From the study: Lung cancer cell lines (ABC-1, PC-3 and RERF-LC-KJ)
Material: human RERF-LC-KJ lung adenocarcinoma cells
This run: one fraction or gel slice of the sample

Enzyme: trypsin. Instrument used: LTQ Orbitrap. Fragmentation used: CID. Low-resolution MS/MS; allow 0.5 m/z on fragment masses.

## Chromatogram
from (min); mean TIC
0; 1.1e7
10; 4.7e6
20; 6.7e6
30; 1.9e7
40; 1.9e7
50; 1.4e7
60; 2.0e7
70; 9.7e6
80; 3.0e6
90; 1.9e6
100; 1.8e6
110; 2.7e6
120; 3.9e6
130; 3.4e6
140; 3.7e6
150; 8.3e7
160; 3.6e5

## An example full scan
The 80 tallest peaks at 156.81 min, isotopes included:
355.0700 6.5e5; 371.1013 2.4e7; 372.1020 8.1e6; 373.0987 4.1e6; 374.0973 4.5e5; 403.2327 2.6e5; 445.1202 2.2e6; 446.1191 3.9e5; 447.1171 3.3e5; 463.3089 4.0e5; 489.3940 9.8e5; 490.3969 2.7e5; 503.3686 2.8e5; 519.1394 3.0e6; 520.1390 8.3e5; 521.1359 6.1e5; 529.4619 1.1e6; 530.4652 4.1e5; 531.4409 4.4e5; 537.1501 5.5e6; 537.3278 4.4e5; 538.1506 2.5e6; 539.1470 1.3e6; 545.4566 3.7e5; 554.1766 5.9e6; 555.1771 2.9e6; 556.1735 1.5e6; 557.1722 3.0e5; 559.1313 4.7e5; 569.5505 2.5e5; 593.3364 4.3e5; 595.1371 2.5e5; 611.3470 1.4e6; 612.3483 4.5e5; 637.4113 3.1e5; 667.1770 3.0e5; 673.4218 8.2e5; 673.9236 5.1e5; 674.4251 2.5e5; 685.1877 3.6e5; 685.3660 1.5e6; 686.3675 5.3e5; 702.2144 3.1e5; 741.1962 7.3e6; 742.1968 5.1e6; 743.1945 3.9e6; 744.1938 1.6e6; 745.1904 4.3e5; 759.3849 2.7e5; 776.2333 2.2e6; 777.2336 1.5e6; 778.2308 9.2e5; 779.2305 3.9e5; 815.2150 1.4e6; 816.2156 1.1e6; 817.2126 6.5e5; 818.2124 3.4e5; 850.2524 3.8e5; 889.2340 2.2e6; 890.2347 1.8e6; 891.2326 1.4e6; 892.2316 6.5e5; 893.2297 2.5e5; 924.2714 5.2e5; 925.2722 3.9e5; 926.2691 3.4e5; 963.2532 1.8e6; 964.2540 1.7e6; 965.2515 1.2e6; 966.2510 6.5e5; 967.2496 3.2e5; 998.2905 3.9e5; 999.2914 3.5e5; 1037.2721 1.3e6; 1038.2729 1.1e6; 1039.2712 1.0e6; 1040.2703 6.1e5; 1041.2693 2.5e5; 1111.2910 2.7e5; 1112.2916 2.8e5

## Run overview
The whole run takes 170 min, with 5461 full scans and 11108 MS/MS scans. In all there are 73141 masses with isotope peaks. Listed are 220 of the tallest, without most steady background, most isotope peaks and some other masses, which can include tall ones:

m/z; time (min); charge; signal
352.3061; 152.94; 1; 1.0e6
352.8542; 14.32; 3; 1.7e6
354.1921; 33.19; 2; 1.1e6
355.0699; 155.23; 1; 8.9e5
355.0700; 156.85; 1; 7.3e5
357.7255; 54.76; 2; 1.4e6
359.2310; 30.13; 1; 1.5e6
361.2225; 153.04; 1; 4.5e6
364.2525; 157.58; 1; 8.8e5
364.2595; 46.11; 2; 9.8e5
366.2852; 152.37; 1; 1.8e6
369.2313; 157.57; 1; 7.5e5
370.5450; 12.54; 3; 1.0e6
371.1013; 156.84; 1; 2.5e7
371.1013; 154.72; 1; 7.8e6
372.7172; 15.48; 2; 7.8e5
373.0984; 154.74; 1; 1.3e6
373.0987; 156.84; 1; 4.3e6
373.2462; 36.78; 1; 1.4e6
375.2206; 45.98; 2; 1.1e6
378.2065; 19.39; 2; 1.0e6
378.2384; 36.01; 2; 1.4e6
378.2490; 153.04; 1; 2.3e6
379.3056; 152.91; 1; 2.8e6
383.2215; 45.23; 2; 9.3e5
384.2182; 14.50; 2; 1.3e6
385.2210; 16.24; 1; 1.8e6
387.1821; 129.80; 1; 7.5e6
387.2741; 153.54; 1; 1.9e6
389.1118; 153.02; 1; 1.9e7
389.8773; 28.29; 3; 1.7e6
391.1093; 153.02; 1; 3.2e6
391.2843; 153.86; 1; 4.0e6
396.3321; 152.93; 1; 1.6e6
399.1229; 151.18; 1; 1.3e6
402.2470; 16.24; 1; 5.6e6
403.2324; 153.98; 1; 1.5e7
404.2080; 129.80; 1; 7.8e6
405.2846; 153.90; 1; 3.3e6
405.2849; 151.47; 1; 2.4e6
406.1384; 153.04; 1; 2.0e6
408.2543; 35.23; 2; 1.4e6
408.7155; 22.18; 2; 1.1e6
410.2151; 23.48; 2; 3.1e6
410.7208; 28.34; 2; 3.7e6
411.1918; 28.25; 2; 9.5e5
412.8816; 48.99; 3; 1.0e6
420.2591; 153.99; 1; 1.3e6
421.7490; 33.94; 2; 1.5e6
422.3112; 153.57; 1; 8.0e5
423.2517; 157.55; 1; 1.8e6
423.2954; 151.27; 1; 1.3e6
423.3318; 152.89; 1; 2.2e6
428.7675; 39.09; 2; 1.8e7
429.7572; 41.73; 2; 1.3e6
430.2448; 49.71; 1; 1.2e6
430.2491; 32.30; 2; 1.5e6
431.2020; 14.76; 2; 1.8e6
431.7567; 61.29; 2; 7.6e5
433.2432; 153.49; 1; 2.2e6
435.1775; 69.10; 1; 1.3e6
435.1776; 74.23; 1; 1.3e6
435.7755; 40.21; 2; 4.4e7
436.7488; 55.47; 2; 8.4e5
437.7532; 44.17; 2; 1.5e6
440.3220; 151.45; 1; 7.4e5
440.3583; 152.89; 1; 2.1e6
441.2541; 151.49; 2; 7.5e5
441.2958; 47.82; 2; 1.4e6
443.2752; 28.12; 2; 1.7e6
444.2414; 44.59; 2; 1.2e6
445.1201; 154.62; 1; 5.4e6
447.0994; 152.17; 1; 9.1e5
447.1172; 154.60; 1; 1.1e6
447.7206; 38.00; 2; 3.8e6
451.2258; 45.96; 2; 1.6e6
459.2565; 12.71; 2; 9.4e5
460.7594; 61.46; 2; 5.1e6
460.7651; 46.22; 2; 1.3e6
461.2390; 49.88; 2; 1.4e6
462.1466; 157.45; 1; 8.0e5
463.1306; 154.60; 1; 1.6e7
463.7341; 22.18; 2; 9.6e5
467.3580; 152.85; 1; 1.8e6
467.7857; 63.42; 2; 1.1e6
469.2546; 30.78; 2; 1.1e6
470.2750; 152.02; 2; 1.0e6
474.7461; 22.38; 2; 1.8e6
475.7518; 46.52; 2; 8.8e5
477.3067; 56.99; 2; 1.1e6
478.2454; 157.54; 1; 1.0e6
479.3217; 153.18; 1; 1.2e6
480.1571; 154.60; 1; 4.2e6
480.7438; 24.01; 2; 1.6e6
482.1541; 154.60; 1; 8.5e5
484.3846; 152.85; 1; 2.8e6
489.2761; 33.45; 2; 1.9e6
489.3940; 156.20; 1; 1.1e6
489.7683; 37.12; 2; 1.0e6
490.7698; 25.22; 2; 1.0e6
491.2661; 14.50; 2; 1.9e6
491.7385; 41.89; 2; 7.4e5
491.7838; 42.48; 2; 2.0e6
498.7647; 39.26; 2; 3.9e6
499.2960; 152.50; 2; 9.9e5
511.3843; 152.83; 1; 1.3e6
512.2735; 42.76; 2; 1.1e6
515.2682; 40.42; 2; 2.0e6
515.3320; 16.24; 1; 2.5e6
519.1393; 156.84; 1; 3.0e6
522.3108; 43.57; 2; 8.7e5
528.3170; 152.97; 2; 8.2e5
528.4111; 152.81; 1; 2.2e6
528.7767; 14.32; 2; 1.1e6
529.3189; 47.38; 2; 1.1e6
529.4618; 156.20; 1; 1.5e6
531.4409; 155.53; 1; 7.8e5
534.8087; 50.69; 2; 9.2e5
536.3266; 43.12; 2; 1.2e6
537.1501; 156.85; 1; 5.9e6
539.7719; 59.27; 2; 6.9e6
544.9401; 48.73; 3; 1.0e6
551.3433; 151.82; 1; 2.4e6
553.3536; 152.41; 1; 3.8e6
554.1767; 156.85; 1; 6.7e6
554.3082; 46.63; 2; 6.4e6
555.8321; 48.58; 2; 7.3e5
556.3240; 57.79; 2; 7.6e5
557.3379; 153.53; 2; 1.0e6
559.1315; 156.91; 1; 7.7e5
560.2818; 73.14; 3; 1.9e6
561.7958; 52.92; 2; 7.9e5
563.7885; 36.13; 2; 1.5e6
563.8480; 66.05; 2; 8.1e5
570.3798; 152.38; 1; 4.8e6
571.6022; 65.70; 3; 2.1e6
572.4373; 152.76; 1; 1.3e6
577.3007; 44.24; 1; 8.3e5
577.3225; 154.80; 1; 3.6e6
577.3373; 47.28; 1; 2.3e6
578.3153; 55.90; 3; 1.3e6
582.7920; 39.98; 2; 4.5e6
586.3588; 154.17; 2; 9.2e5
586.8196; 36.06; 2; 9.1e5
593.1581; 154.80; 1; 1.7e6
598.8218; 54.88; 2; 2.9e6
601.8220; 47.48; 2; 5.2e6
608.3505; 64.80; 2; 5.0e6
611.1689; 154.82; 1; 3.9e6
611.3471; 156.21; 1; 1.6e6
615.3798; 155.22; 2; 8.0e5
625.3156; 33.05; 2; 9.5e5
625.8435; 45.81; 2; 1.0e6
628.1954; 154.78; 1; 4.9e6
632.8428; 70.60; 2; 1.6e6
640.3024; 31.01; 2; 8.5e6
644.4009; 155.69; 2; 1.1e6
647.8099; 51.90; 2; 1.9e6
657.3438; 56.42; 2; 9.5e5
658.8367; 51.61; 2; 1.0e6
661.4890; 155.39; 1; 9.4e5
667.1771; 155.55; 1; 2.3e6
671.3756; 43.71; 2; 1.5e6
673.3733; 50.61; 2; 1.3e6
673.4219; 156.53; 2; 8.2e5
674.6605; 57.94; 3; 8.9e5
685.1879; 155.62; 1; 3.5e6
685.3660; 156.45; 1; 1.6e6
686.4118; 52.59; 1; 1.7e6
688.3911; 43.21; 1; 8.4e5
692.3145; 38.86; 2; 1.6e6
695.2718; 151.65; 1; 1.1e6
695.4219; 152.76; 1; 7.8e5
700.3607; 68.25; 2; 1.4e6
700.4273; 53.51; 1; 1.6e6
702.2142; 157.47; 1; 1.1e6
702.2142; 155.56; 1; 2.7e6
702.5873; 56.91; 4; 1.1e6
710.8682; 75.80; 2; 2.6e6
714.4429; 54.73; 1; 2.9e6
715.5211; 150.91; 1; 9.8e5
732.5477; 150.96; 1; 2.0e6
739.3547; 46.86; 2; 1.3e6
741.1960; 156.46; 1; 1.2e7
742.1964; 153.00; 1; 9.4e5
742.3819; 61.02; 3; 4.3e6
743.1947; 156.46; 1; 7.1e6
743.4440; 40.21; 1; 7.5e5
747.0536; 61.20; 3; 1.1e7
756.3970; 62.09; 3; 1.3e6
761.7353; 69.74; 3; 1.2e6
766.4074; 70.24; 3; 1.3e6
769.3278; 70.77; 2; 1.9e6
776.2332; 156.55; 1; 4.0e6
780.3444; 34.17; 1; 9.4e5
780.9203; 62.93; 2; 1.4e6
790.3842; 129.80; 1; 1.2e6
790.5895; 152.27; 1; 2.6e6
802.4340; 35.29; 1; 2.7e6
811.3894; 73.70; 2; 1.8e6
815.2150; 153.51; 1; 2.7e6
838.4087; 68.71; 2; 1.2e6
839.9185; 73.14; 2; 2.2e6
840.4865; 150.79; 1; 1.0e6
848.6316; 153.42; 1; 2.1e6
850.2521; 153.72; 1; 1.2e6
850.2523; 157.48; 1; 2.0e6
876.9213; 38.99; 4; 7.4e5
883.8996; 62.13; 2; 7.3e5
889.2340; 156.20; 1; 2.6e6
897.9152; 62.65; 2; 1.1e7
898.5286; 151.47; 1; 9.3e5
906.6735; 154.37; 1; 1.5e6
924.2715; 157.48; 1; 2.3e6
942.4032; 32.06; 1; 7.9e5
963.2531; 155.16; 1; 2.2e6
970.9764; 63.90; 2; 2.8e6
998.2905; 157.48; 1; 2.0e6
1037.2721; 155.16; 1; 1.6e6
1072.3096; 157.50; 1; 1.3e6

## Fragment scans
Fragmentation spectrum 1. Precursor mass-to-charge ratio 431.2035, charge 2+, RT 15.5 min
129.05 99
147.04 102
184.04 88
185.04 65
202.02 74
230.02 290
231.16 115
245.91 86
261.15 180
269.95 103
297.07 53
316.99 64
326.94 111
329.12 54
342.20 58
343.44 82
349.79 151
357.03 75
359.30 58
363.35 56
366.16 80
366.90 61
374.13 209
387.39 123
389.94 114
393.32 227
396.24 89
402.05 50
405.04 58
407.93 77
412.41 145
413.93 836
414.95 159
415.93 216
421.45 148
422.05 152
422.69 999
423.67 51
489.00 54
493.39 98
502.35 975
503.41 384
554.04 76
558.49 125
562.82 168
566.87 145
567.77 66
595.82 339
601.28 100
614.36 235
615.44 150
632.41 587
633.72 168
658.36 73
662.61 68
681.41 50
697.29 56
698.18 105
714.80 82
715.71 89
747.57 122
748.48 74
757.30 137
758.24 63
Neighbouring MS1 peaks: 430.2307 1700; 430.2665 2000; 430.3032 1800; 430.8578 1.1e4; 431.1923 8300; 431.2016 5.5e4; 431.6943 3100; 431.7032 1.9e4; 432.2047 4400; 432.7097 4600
Matched peaks:
147.04 → y1 +K
261.15 → y2 +N
374.13 → y3 +L
632.41 → y5 +EE
747.57 → y6 +D
230.02 → b2 +ND
359.30 → b3 +E
601.28 → b5 +EL
129.05 → y1-18
614.36 → y5-18
342.20 → b3-17
697.29 → b6-18
202.02 → a2
422.69 → parent-18(2+)
748.48 → y6 isotope
Candidate peptides:
1. NDEELNK (99%)
From: Histone H2A type 1-A (H2AC1, Q96QV6) (or a close relative)

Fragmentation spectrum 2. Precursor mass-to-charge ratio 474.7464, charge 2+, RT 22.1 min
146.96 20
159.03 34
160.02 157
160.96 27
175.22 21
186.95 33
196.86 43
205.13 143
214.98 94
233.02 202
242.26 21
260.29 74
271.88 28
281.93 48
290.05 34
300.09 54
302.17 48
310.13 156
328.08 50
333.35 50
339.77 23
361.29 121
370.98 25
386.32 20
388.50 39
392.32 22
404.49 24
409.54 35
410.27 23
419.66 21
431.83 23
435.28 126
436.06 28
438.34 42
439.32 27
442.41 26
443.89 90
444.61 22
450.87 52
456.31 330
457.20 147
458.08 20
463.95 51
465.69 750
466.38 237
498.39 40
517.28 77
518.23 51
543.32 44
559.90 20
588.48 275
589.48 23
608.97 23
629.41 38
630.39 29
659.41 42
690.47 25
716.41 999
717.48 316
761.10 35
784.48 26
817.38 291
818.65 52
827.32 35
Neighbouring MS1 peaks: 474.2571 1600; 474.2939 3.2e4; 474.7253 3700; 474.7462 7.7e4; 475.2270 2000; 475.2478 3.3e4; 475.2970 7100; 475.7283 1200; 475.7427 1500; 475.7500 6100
Matched peaks:
260.29 → y2 +IK
517.28 → y4 +EQ
588.48 → y5 +A
659.41 → y6 +A
716.41 → y7 +G
817.38 → y8 +T
233.02 → b2 +MT
290.05 → b3 +G
361.29 → b4 +A
242.26 → y2-18
214.98 → b2-18
543.32 → b6-18
784.48 → b8-18
205.13 → a2
465.69 → parent-18(2+)
589.48 → y5 isotope
717.48 → y7 isotope
Candidate peptides:
1. MTGAAEQIK (99%)
From: Translationally-controlled tumor protein (TPT1, P13693) (or a close relative)

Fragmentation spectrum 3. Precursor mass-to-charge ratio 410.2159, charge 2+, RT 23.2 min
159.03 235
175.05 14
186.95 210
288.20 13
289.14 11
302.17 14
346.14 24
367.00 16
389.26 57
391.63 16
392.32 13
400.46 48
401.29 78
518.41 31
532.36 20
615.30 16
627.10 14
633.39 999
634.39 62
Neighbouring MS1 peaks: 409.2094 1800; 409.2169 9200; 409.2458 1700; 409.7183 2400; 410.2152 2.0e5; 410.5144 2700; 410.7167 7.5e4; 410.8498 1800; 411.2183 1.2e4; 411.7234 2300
Matched peaks:
389.26 → y3 +TLR
518.41 → y4 +E
633.39 → y5 +D
186.95 → b2 +SV
159.03 → a2
401.29 → parent-18(2+)
634.39 → y5 isotope
Candidate peptides:
1. SVDETLR (99%)
From: Peroxiredoxin-1 (PRDX1, Q06830) (or a close relative)

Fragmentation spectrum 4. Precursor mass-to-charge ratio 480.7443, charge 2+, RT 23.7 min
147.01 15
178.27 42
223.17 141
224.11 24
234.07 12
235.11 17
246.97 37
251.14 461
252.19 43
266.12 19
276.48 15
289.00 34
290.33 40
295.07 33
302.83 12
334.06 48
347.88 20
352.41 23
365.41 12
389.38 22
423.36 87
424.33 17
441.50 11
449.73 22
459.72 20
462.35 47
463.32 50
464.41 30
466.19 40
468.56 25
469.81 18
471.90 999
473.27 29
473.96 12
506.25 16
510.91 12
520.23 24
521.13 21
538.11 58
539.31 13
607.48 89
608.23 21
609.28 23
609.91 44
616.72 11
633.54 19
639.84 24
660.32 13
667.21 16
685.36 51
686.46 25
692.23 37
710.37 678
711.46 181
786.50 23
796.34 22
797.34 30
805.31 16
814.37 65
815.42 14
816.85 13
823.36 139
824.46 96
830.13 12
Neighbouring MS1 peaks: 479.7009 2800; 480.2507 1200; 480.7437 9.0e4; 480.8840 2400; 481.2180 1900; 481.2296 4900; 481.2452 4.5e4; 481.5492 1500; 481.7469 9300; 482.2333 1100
Matched peaks:
423.36 → y3 +FEK
609.28 → y5 +GE
710.37 → y6 +T
823.36 → y7 +L
251.14 → b2 +HL
538.11 → b5 +TGE
685.36 → b6 +F
814.37 → b7 +E
692.23 → y6-18
520.23 → b5-18
796.34 → b7-18
223.17 → a2
471.90 → parent-18(2+)
424.33 → y3 isotope
539.31 → b5 isotope
686.46 → b6 isotope
711.46 → y6 isotope
815.42 → b7 isotope
Candidate peptides:
1. HLTGEFEK (99%)
From: GTP-binding nuclear protein Ran (RAN, P62826)

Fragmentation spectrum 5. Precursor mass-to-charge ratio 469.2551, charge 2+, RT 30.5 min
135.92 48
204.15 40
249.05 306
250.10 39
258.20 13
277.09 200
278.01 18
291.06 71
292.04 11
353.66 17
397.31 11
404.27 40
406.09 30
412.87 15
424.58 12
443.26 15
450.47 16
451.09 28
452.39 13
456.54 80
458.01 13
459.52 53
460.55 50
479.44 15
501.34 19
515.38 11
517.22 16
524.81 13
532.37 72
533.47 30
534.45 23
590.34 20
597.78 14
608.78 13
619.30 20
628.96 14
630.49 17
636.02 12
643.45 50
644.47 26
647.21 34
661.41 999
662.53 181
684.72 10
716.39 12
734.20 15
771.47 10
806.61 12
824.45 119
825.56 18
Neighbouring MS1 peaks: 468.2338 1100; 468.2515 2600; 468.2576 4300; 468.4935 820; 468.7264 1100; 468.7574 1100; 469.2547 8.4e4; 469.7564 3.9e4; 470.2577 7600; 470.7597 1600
Matched peaks:
204.15 → y2 +GK
291.06 → y3 +S
404.27 → y4 +L
532.37 → y5 +Q
661.41 → y6 +E
824.45 → y7 +Y
277.09 → b2 +LY
406.09 → b3 +E
647.21 → b5 +QL
643.45 → y6-18
249.05 → a2
135.92 → imm Y
533.47 → y5 isotope
662.53 → y6 isotope
825.56 → y7 isotope
Candidate peptides:
1. LYEQLSGK (99%)
From: Phosphatidylethanolamine-binding protein 1 (PEBP1, P30086)

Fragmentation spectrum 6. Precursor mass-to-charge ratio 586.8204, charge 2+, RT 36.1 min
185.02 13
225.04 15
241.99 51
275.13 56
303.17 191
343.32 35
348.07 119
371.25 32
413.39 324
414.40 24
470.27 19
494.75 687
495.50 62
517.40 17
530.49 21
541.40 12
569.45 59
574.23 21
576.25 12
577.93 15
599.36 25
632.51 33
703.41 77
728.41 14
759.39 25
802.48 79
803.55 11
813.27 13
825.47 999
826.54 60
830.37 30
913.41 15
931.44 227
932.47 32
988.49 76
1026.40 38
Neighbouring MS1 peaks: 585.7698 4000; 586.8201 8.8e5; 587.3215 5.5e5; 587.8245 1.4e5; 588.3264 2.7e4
Matched peaks:
275.13 → y2 +QK
703.41 → y6
802.48 → y7 +V
931.44 → y8 +E
530.49 → y9(2+) +Q
470.27 → b4
541.40 → b5 +A
1026.40 → b9
803.55 → y7 isotope
932.47 → y8 isotope
Candidate peptides:
1. IQEVADELQK (90%)
From: ADP-ribosylation factor 4 (ARF4, P18085)

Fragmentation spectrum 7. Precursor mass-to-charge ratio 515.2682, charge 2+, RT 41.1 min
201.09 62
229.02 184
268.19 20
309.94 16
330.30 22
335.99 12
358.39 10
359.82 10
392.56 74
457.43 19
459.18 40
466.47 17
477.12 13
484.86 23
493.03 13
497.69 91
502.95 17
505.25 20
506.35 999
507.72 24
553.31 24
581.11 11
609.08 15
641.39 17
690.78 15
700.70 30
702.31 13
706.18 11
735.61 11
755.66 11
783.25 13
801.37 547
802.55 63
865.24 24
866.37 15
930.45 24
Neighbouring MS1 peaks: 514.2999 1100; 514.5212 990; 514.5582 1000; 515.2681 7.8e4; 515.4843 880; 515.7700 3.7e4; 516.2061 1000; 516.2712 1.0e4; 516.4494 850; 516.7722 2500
Matched peaks:
553.31 → y5
801.37 → y7 +TF
930.45 → y8 +E
229.02 → b2 +VE
330.30 → b3 +T
459.18 → b4-18
865.24 → b8-18
201.09 → a2
506.35 → parent-18(2+)
802.55 → y7 isotope
866.37 → b8-18 isotope
Candidate peptides:
1. VETFSGVYK (99%)
From: Small ribosomal subunit protein eS7 (RPS7, P62081)

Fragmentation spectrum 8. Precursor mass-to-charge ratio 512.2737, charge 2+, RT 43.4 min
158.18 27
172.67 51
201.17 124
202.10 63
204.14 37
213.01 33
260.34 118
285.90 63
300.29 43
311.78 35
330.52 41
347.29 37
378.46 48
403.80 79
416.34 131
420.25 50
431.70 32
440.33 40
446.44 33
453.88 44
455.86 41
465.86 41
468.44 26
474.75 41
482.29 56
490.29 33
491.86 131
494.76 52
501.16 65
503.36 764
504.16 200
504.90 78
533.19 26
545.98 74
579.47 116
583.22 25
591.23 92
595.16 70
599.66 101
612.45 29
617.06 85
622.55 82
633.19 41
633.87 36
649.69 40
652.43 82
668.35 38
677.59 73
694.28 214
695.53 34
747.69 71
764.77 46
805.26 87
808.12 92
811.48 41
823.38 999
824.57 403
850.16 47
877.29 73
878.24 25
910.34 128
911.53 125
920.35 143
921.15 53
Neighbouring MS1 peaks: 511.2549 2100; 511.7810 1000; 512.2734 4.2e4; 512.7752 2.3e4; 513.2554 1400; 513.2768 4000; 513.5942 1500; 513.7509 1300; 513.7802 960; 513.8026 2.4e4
Matched peaks:
260.34 → y2 +LK
416.34 → y4 +GV
579.47 → y5 +Y
694.28 → y6 +D
823.38 → y7 +E
910.34 → y8 +S
201.17 → b2 +LS
877.29 → b8
503.36 → parent-18(2+)
824.57 → y7 isotope
878.24 → b8 isotope
Candidate peptides:
1. LSEDYGVLK (99%)
From: Peroxiredoxin-2 (PRDX2, P32119)

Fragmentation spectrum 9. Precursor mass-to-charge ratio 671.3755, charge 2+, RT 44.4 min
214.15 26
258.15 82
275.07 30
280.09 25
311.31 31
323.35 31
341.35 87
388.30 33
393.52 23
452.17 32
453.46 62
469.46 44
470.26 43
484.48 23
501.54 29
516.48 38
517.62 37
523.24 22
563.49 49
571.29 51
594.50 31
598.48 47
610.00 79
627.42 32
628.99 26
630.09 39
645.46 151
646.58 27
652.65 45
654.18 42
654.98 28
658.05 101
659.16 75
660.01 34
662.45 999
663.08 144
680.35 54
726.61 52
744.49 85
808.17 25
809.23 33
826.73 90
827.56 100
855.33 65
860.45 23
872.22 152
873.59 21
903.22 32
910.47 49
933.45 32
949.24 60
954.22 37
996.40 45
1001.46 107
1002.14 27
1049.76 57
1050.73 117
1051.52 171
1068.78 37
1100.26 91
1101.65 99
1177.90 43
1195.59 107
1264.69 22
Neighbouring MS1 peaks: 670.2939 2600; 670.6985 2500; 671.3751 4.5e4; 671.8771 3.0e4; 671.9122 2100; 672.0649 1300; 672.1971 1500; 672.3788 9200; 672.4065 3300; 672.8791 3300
Matched peaks:
275.07 → y2 +QK
388.30 → y3 +I
516.48 → y4 +Q
645.46 → y5 +E
744.49 → y6 +V
872.22 → y7 +Q
1001.46 → y8 +E
341.35 → b3 +QLV
826.73 → b7
1195.59 → b10 +QIQ
258.15 → y2-17
627.42 → y5-18
452.17 → b4-18
680.35 → b6-17
1050.73 → b9-17
214.15 → a2
662.45 → parent-18(2+)
646.58 → y5 isotope
Candidate peptides:
1. QLVEQVEQIQK (98%)
From: Transmembrane emp24 domain-containing protein 9 (TMED9, Q9BVK6)

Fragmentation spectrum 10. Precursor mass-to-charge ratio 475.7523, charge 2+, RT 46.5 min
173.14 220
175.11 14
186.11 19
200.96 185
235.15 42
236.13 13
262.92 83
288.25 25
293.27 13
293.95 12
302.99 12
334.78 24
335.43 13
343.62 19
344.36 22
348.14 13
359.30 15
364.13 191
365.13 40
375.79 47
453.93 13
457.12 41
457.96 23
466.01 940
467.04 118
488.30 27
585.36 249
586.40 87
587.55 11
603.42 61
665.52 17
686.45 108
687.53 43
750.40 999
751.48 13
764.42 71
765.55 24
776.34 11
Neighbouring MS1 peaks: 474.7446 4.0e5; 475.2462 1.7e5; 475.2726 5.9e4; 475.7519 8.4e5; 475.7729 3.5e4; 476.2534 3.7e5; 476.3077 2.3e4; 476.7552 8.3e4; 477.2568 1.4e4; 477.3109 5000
Matched peaks:
175.11 → y1 +R
288.25 → y2 +I
359.30 → y3 +A
488.30 → y4 +E
603.42 → y5 +D
750.40 → y6 +F
375.79 → y6(2+)
200.96 → b2 +TV
585.36 → y5-18
173.14 → a2
586.40 → y5-18 isotope
751.48 → y6 isotope
Candidate peptides:
1. TVFDEAIR (99%)
From: Ras-related C3 botulinum toxin substrate 1 (RAC1, P63000) (or a close relative)

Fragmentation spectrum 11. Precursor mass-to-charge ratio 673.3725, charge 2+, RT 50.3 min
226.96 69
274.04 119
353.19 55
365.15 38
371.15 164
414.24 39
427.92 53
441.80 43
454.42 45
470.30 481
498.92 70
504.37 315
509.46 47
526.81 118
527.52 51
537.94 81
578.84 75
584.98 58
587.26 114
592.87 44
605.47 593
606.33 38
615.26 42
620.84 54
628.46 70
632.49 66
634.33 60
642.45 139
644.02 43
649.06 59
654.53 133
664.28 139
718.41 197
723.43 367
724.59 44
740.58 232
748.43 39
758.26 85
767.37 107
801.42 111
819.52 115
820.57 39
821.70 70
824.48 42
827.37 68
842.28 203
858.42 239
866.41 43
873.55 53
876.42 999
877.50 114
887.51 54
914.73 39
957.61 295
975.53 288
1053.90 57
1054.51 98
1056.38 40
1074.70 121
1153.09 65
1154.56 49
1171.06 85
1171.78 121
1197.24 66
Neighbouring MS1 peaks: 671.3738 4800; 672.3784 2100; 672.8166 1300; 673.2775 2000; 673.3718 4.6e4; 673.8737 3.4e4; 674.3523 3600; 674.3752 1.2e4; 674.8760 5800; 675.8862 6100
Matched peaks:
274.04 → y2 +VR
504.37 → y4 +DD
605.47 → y5 +T
718.41 → y6 +I
819.52 → y7 +T
876.42 → y8 +G
975.53 → y9 +V
1074.70 → y10 +V
537.94 → y10(2+)
470.30 → b5
527.52 → b6 +G
628.46 → b7 +T
957.61 → b10 +ITD
1171.78 → b12 +DV
801.42 → y7-18
858.42 → y8-18
353.19 → b4-18
509.46 → b6-18
723.43 → b8-18
824.48 → b9-18
1054.51 → b11-18
371.15 → b4 or y3-18
587.26 → y5-18 or y11(2+)
664.28 → parent-18(2+)
606.33 → y5 isotope
724.59 → b8-18 isotope
820.57 → y7 isotope
877.50 → y8 isotope
Candidate peptides:
1. TAVVVGTITDDVR (99%)
From: Large ribosomal subunit protein eL18 (RPL18, Q07020)

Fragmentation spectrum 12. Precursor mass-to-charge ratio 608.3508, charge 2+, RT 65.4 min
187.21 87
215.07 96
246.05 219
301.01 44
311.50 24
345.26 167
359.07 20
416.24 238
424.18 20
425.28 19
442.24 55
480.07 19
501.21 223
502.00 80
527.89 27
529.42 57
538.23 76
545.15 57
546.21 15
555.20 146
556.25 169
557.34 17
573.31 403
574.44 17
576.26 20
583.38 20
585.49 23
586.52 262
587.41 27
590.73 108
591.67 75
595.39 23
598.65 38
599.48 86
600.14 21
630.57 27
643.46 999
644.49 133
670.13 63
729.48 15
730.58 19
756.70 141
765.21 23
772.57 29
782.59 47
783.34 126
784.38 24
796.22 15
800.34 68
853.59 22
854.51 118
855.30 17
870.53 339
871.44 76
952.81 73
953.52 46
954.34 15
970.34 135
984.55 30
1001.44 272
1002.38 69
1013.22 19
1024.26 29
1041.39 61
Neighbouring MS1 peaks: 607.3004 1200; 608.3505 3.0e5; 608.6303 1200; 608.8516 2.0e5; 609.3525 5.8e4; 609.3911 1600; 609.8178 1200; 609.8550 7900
Matched peaks:
246.05 → y2 +AR
345.26 → y3 +V
416.24 → y4 +A
529.42 → y5 +L
586.52 → y6 +G
643.46 → y7 +G
756.70 → y8 +L
870.53 → y9 +N
1001.44 → y10 +M
501.21 → y10(2+)
215.07 → b2 +TL
573.31 → b5 +MNL
800.34 → b8 +GGL
970.34 → b10 +AV
1041.39 → b11 +A
984.55 → y10-17
442.24 → b4-18
555.20 → b5-18
556.25 → b5-17
782.59 → b8-18
783.34 → b8-17
854.51 → b9-17
953.52 → b10-17
187.21 → a2
599.48 → parent-18(2+)
557.34 → b5-17 isotope
574.44 → b5 isotope
587.41 → y6 isotope
644.49 → y7 isotope
784.38 → b8-17 isotope
954.34 → b10-17 isotope
1002.38 → y10 isotope
Candidate peptides:
1. TLMNLGGLAVAR (99%)
From: Transgelin-2 (TAGLN2, P37802)

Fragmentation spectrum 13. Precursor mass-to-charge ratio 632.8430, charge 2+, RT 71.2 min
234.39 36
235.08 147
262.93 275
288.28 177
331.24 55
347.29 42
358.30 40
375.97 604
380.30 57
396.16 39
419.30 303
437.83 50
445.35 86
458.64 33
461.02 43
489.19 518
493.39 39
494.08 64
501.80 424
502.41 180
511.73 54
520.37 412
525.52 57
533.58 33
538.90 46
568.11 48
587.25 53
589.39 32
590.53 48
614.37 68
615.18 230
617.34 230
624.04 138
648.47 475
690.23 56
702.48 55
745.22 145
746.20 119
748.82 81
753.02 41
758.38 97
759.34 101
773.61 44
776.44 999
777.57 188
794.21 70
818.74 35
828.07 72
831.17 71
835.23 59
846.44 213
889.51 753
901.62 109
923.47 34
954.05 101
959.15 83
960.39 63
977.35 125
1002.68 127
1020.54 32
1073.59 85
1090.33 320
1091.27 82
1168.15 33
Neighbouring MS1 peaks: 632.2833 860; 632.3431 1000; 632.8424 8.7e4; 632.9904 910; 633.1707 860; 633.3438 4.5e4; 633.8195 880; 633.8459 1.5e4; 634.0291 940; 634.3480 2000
Matched peaks:
288.28 → y2 +LR
419.30 → y3 +M
520.37 → y4 +T
648.47 → y5 +Q
776.44 → y6 +Q
889.51 → y7 +L
445.35 → y7(2+)
1002.68 → y8 +L
501.80 → y8(2+)
262.93 → b2 +DF
375.97 → b3 +L
489.19 → b4 +L
617.34 → b5 +Q
745.22 → b6 +Q
846.44 → b7 +T
977.35 → b8 +M
1090.33 → b9 +L
758.38 → y6-18
759.34 → y6-17
358.30 → b3-18
1073.59 → b9-17
235.08 → a2
589.39 → a5
624.04 → parent-18(2+)
777.57 → y6 isotope
1091.27 → b9 isotope
Candidate peptides:
1. DFLLQQTMLR (99%)
From: Lactoylglutathione lyase (GLO1, Q04760)

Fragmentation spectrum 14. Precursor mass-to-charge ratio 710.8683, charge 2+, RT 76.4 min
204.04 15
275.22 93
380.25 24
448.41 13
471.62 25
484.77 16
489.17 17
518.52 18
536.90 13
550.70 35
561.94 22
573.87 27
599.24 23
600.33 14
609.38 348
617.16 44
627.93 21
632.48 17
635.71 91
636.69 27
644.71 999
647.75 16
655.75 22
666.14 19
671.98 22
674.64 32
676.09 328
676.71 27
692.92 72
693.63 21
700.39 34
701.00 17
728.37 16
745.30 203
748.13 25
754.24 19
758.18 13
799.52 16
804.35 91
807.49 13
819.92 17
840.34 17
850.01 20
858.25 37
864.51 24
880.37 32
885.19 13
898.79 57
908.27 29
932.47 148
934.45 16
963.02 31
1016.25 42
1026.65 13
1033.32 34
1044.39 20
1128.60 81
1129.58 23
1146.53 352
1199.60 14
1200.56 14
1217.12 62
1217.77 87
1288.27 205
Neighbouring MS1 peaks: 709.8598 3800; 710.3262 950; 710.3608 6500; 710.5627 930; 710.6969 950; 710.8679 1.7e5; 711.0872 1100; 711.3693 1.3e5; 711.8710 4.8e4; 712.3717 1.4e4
Matched peaks:
204.04 → y2 +AN
275.22 → y3 +A
617.16 → y6 +QTI
745.30 → y7 +Q
858.25 → y8 +I
1044.39 → y9 +W
676.09 → b5
804.35 → b6 +Q
932.47 → b7 +Q
1033.32 → b8 +T
1146.53 → b9 +I
1217.77 → b10 +A
599.24 → y6-18
1128.60 → b9-18
Candidate peptides:
1. YVNWIQQTIAAN (99%)
From: Trypsin (P00761, Sus scrofa), a common contaminant

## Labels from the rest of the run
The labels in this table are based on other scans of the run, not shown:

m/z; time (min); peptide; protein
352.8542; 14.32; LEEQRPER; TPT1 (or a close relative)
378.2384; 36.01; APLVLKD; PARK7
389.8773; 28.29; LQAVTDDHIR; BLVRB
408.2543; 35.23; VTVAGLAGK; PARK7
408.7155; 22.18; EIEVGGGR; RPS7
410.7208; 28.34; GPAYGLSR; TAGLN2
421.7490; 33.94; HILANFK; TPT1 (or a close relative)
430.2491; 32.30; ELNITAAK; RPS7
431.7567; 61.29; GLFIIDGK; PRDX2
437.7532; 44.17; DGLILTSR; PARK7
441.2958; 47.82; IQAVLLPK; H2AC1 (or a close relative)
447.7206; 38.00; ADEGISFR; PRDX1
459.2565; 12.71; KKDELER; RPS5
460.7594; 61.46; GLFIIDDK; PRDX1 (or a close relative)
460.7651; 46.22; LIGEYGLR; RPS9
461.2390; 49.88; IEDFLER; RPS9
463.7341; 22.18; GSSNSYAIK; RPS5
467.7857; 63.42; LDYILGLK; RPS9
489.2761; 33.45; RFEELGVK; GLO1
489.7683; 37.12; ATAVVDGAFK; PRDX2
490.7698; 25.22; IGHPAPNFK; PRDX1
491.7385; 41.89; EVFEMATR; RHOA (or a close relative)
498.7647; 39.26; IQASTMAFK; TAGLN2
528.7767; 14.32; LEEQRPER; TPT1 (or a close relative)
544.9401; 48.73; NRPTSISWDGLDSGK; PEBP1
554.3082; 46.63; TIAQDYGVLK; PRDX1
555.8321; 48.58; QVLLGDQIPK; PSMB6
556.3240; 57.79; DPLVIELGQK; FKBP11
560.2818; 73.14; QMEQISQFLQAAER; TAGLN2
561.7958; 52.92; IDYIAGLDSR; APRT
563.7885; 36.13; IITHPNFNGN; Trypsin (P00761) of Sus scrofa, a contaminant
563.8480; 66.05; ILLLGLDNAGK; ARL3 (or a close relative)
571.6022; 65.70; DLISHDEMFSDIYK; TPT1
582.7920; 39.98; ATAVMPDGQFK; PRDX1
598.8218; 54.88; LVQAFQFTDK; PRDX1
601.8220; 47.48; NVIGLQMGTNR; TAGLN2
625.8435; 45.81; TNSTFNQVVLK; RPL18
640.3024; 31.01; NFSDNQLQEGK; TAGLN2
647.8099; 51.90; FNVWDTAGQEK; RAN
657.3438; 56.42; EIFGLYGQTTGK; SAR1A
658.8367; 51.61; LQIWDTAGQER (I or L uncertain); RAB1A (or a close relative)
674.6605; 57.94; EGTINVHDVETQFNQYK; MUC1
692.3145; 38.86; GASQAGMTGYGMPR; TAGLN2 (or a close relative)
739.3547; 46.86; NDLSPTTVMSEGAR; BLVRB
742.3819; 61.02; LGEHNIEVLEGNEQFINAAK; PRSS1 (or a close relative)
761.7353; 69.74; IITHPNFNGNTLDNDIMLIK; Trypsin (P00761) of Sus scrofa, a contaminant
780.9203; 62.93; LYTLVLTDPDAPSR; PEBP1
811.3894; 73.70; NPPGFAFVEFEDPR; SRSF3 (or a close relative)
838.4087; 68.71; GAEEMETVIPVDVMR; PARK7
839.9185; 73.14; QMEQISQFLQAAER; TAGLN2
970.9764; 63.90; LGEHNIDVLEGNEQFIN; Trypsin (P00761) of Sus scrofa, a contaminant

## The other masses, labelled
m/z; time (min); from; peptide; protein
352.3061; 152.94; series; likely a PEG-type polymer or detergent, one of a series with steps of C2H4O; -
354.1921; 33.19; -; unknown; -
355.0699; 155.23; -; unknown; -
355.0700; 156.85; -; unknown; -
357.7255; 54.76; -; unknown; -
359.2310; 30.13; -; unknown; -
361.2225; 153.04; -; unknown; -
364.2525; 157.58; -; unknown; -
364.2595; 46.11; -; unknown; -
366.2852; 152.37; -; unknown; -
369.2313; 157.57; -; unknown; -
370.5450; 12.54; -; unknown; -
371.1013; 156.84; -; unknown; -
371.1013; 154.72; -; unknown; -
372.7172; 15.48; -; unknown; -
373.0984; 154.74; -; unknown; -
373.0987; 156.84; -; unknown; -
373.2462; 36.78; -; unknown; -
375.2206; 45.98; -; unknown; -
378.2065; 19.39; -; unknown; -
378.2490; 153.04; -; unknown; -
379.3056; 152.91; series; likely a PEG-type polymer or detergent, one of a series with steps of C2H4O; -
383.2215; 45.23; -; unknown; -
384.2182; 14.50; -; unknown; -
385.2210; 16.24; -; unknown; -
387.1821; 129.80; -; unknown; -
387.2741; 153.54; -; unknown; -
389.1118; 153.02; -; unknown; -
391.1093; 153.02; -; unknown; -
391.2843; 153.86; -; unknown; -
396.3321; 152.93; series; likely a PEG-type polymer or detergent, one of a series with steps of C2H4O; -
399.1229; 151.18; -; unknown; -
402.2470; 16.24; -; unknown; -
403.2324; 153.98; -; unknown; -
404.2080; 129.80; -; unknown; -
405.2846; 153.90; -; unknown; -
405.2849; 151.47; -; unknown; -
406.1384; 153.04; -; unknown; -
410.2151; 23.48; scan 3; SVDETLR; PRDX1 (or a close relative)
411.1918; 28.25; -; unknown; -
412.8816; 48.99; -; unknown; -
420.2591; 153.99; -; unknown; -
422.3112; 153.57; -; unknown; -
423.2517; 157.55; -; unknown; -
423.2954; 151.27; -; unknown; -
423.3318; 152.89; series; likely a PEG-type polymer or detergent, one of a series with steps of C2H4O; -
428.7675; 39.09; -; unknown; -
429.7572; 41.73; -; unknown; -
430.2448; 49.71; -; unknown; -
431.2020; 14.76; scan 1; NDEELNK; H2AC1 (or a close relative)
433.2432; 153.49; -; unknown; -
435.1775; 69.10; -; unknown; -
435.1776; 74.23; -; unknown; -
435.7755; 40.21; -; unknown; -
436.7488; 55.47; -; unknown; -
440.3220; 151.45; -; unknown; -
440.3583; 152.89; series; likely a PEG-type polymer or detergent, one of a series with steps of C2H4O; -
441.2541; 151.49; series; likely a PEG-type polymer or detergent, one of a series with steps of C2H4O; -
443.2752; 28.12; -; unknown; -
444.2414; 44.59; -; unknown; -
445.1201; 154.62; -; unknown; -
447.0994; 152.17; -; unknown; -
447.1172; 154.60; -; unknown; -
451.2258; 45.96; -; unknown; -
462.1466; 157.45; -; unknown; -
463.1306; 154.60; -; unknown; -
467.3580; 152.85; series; likely a PEG-type polymer or detergent, one of a series with steps of C2H4O; -
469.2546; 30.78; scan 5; LYEQLSGK; PEBP1
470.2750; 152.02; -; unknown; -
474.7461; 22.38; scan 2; MTGAAEQIK; TPT1 (or a close relative)
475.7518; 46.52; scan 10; TVFDEAIR; RAC1 (or a close relative)
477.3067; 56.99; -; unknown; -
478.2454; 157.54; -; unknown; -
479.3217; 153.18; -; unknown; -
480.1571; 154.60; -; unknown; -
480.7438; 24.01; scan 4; HLTGEFEK; RAN
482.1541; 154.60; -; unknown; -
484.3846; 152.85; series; likely a PEG-type polymer or detergent, one of a series with steps of C2H4O; -
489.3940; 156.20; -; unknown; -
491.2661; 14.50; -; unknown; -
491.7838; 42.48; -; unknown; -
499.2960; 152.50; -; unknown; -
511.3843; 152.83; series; likely a PEG-type polymer or detergent, one of a series with steps of C2H4O; -
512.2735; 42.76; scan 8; LSEDYGVLK; PRDX2
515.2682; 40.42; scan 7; VETFSGVYK; RPS7
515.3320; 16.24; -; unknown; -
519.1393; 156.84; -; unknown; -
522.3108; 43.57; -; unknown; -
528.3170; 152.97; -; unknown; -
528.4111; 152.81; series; likely a PEG-type polymer or detergent, one of a series with steps of C2H4O; -
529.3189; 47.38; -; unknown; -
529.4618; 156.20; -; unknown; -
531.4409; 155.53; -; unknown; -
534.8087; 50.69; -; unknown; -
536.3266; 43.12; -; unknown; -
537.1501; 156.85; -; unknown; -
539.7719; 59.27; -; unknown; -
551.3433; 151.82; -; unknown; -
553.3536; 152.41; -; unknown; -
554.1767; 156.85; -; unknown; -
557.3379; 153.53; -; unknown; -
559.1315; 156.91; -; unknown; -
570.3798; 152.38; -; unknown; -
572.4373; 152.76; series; likely a PEG-type polymer or detergent, one of a series with steps of C2H4O; -
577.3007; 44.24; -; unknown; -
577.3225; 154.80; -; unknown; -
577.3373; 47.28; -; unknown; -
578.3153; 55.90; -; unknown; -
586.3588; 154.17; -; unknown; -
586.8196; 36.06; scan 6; IQEVADELQK; ARF4
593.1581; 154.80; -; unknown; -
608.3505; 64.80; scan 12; TLMNLGGLAVAR; TAGLN2
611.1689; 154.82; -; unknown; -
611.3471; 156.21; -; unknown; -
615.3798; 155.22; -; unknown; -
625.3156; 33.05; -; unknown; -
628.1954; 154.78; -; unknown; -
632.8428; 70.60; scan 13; DFLLQQTMLR; GLO1
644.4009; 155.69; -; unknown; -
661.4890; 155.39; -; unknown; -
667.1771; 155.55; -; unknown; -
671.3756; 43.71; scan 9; QLVEQVEQIQK; TMED9
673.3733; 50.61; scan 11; TAVVVGTITDDVR; RPL18
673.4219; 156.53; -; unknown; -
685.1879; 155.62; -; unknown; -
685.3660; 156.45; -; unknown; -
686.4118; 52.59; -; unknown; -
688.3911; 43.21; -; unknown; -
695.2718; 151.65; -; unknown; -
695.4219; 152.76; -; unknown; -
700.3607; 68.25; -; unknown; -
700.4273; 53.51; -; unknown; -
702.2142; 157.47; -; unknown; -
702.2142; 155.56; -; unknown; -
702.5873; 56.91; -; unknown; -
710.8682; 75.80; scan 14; YVNWIQQTIAAN; Trypsin (P00761) of Sus scrofa, a contaminant
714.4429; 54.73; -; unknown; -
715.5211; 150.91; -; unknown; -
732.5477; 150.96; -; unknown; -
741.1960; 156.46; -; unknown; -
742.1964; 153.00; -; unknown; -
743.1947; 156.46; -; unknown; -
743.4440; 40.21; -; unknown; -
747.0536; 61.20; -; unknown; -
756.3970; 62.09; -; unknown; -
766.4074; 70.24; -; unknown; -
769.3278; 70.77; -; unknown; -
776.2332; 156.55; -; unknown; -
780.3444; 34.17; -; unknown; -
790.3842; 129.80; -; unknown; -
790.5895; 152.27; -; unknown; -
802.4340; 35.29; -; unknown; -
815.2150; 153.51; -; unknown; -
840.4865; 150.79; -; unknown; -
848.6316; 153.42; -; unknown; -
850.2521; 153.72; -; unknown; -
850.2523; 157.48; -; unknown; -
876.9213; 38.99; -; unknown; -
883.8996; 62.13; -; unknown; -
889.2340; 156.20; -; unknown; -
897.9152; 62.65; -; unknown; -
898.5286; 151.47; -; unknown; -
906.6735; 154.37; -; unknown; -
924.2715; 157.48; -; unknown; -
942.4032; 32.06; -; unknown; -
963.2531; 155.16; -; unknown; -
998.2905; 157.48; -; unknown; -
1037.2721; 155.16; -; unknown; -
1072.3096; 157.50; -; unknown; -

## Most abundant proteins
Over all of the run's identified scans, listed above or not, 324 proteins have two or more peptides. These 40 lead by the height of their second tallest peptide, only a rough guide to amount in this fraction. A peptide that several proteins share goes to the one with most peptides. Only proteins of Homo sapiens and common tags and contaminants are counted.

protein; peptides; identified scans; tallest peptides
Trypsin (P00761, Sus scrofa), a common contaminant; 16; 132; 2.6e7 6.9e6 2.9e6
Peroxiredoxin-1 (PRDX1, Q06830); 16; 84; 6.4e6 6.2e6 5.1e6
Transgelin-2 (TAGLN2, P37802); 19; 147; 8.5e6 5.3e6 5.2e6
Histone H2A type 1-A (H2AC1, Q96QV6) (or a close relative); 6; 25; 4.4e6 2.9e6 1.8e6
GTP-binding nuclear protein Ran (RAN, P62826); 10; 27; 3.0e6 1.9e6 1.9e6
Small ribosomal subunit protein uS7 (RPS5, P46782); 10; 19; 3.3e6 1.9e6 9.6e5
Translationally-controlled tumor protein (TPT1, P13693); 10; 28; 2.1e6 1.8e6 1.7e6
Lactoylglutathione lyase (GLO1, Q04760); 15; 36; 1.9e6 1.7e6 1.6e6
Small ribosomal subunit protein eS7 (RPS7, P62081); 10; 19; 2.0e6 1.5e6 1.1e6
Parkinson disease protein 7 (PARK7, Q99497); 12; 30; 1.5e6 1.4e6 1.4e6
Flavin reductase (NADPH) (BLVRB, P30043); 8; 37; 1.7e6 1.3e6 7.7e5
Small ribosomal subunit protein uS4 (RPS9, P46781); 11; 24; 1.4e6 1.3e6 1.3e6
Large ribosomal subunit protein eL18 (RPL18, Q07020); 7; 13; 1.5e6 1.3e6 1.0e6
Phosphatidylethanolamine-binding protein 1 (PEBP1, P30086); 11; 26; 1.4e6 1.1e6 1.1e6
Ras-related protein Rab-1A (RAB1A, P62820); 13; 26; 2.0e6 1.0e6 4.7e5
Peroxiredoxin-2 (PRDX2, P32119); 8; 13; 1.1e6 1.0e6 7.6e5
Ubiquitin-ribosomal protein eL40 fusion protein (UBA52, P62987) (or a close relative); 4; 12; 1.8e6 1.0e6 5.6e5
Small COPII coat GTPase SAR1A (SAR1A, Q9NR31); 10; 13; 1.2e6 9.5e5 4.7e5
Ras-related protein Rab-7a (RAB7A, P51149); 11; 22; 1.1e6 7.7e5 6.8e5
Adenine phosphoribosyltransferase (APRT, P07741); 7; 14; 7.9e5 7.3e5 4.4e5
Mucin-1 (MUC1, P15941); 6; 10; 8.9e5 7.1e5 9.9e4
Proteasome subunit beta type-6 (PSMB6, P28072); 5; 8; 7.3e5 6.9e5 3.3e5
Peptidyl-prolyl cis-trans isomerase FKBP11 (FKBP11, Q9NYL4); 5; 7; 7.6e5 6.6e5 4.6e5
Proteasome subunit beta type-5 (PSMB5, P28074); 14; 19; 6.9e5 6.2e5 4.3e5
Serine/arginine-rich splicing factor 3 (SRSF3, P84103); 5; 16; 1.8e6 5.5e5 4.9e5
ADP-ribosylation factor 4 (ARF4, P18085); 7; 13; 9.1e5 5.4e5 3.0e5
Ras-related protein Rab-2A (RAB2A, P61019); 15; 24; 7.3e5 5.3e5 4.6e5
ATP synthase peripheral stalk subunit d, mitochondrial (ATP5PD, O75947); 14; 18; 6.8e5 5.2e5 3.4e5
ATP synthase peripheral stalk subunit OSCP, mitochondrial (ATP5PO, P48047); 10; 12; 4.6e5 4.5e5 4.1e5
ADP-ribosylation factor-like protein 3 (ARL3, P36405); 12; 15; 8.1e5 4.3e5 3.4e5
Ras-related protein Rab-10 (RAB10, P61026); 9; 14; 4.8e5 4.3e5 2.0e5
Cofilin-1 (CFL1, P23528); 7; 9; 5.1e5 4.1e5 3.1e5
Superoxide dismutase [Mn], mitochondrial (SOD2, P04179); 10; 16; 3.9e5 3.9e5 3.4e5
Phosphomevalonate kinase (PMVK, Q15126); 9; 14; 5.2e5 3.9e5 3.5e5
UMP-CMP kinase (CMPK1, P30085); 12; 18; 3.9e5 3.7e5 2.9e5
Transforming protein RhoA (RHOA, P61586); 6; 9; 7.4e5 3.7e5 2.4e5
Transmembrane emp24 domain-containing protein 2 (TMED2, Q15363); 7; 18; 5.1e5 3.5e5 2.1e5
Ras-related protein Rab-11B (RAB11B, Q15907); 9; 13; 5.5e5 3.5e5 3.5e5
Protein FAM3C (FAM3C, Q92520); 10; 15; 3.6e5 3.3e5 2.4e5
Large ribosomal subunit protein uL6 (RPL9, P32969); 7; 14; 1.8e6 3.3e5 5.2e4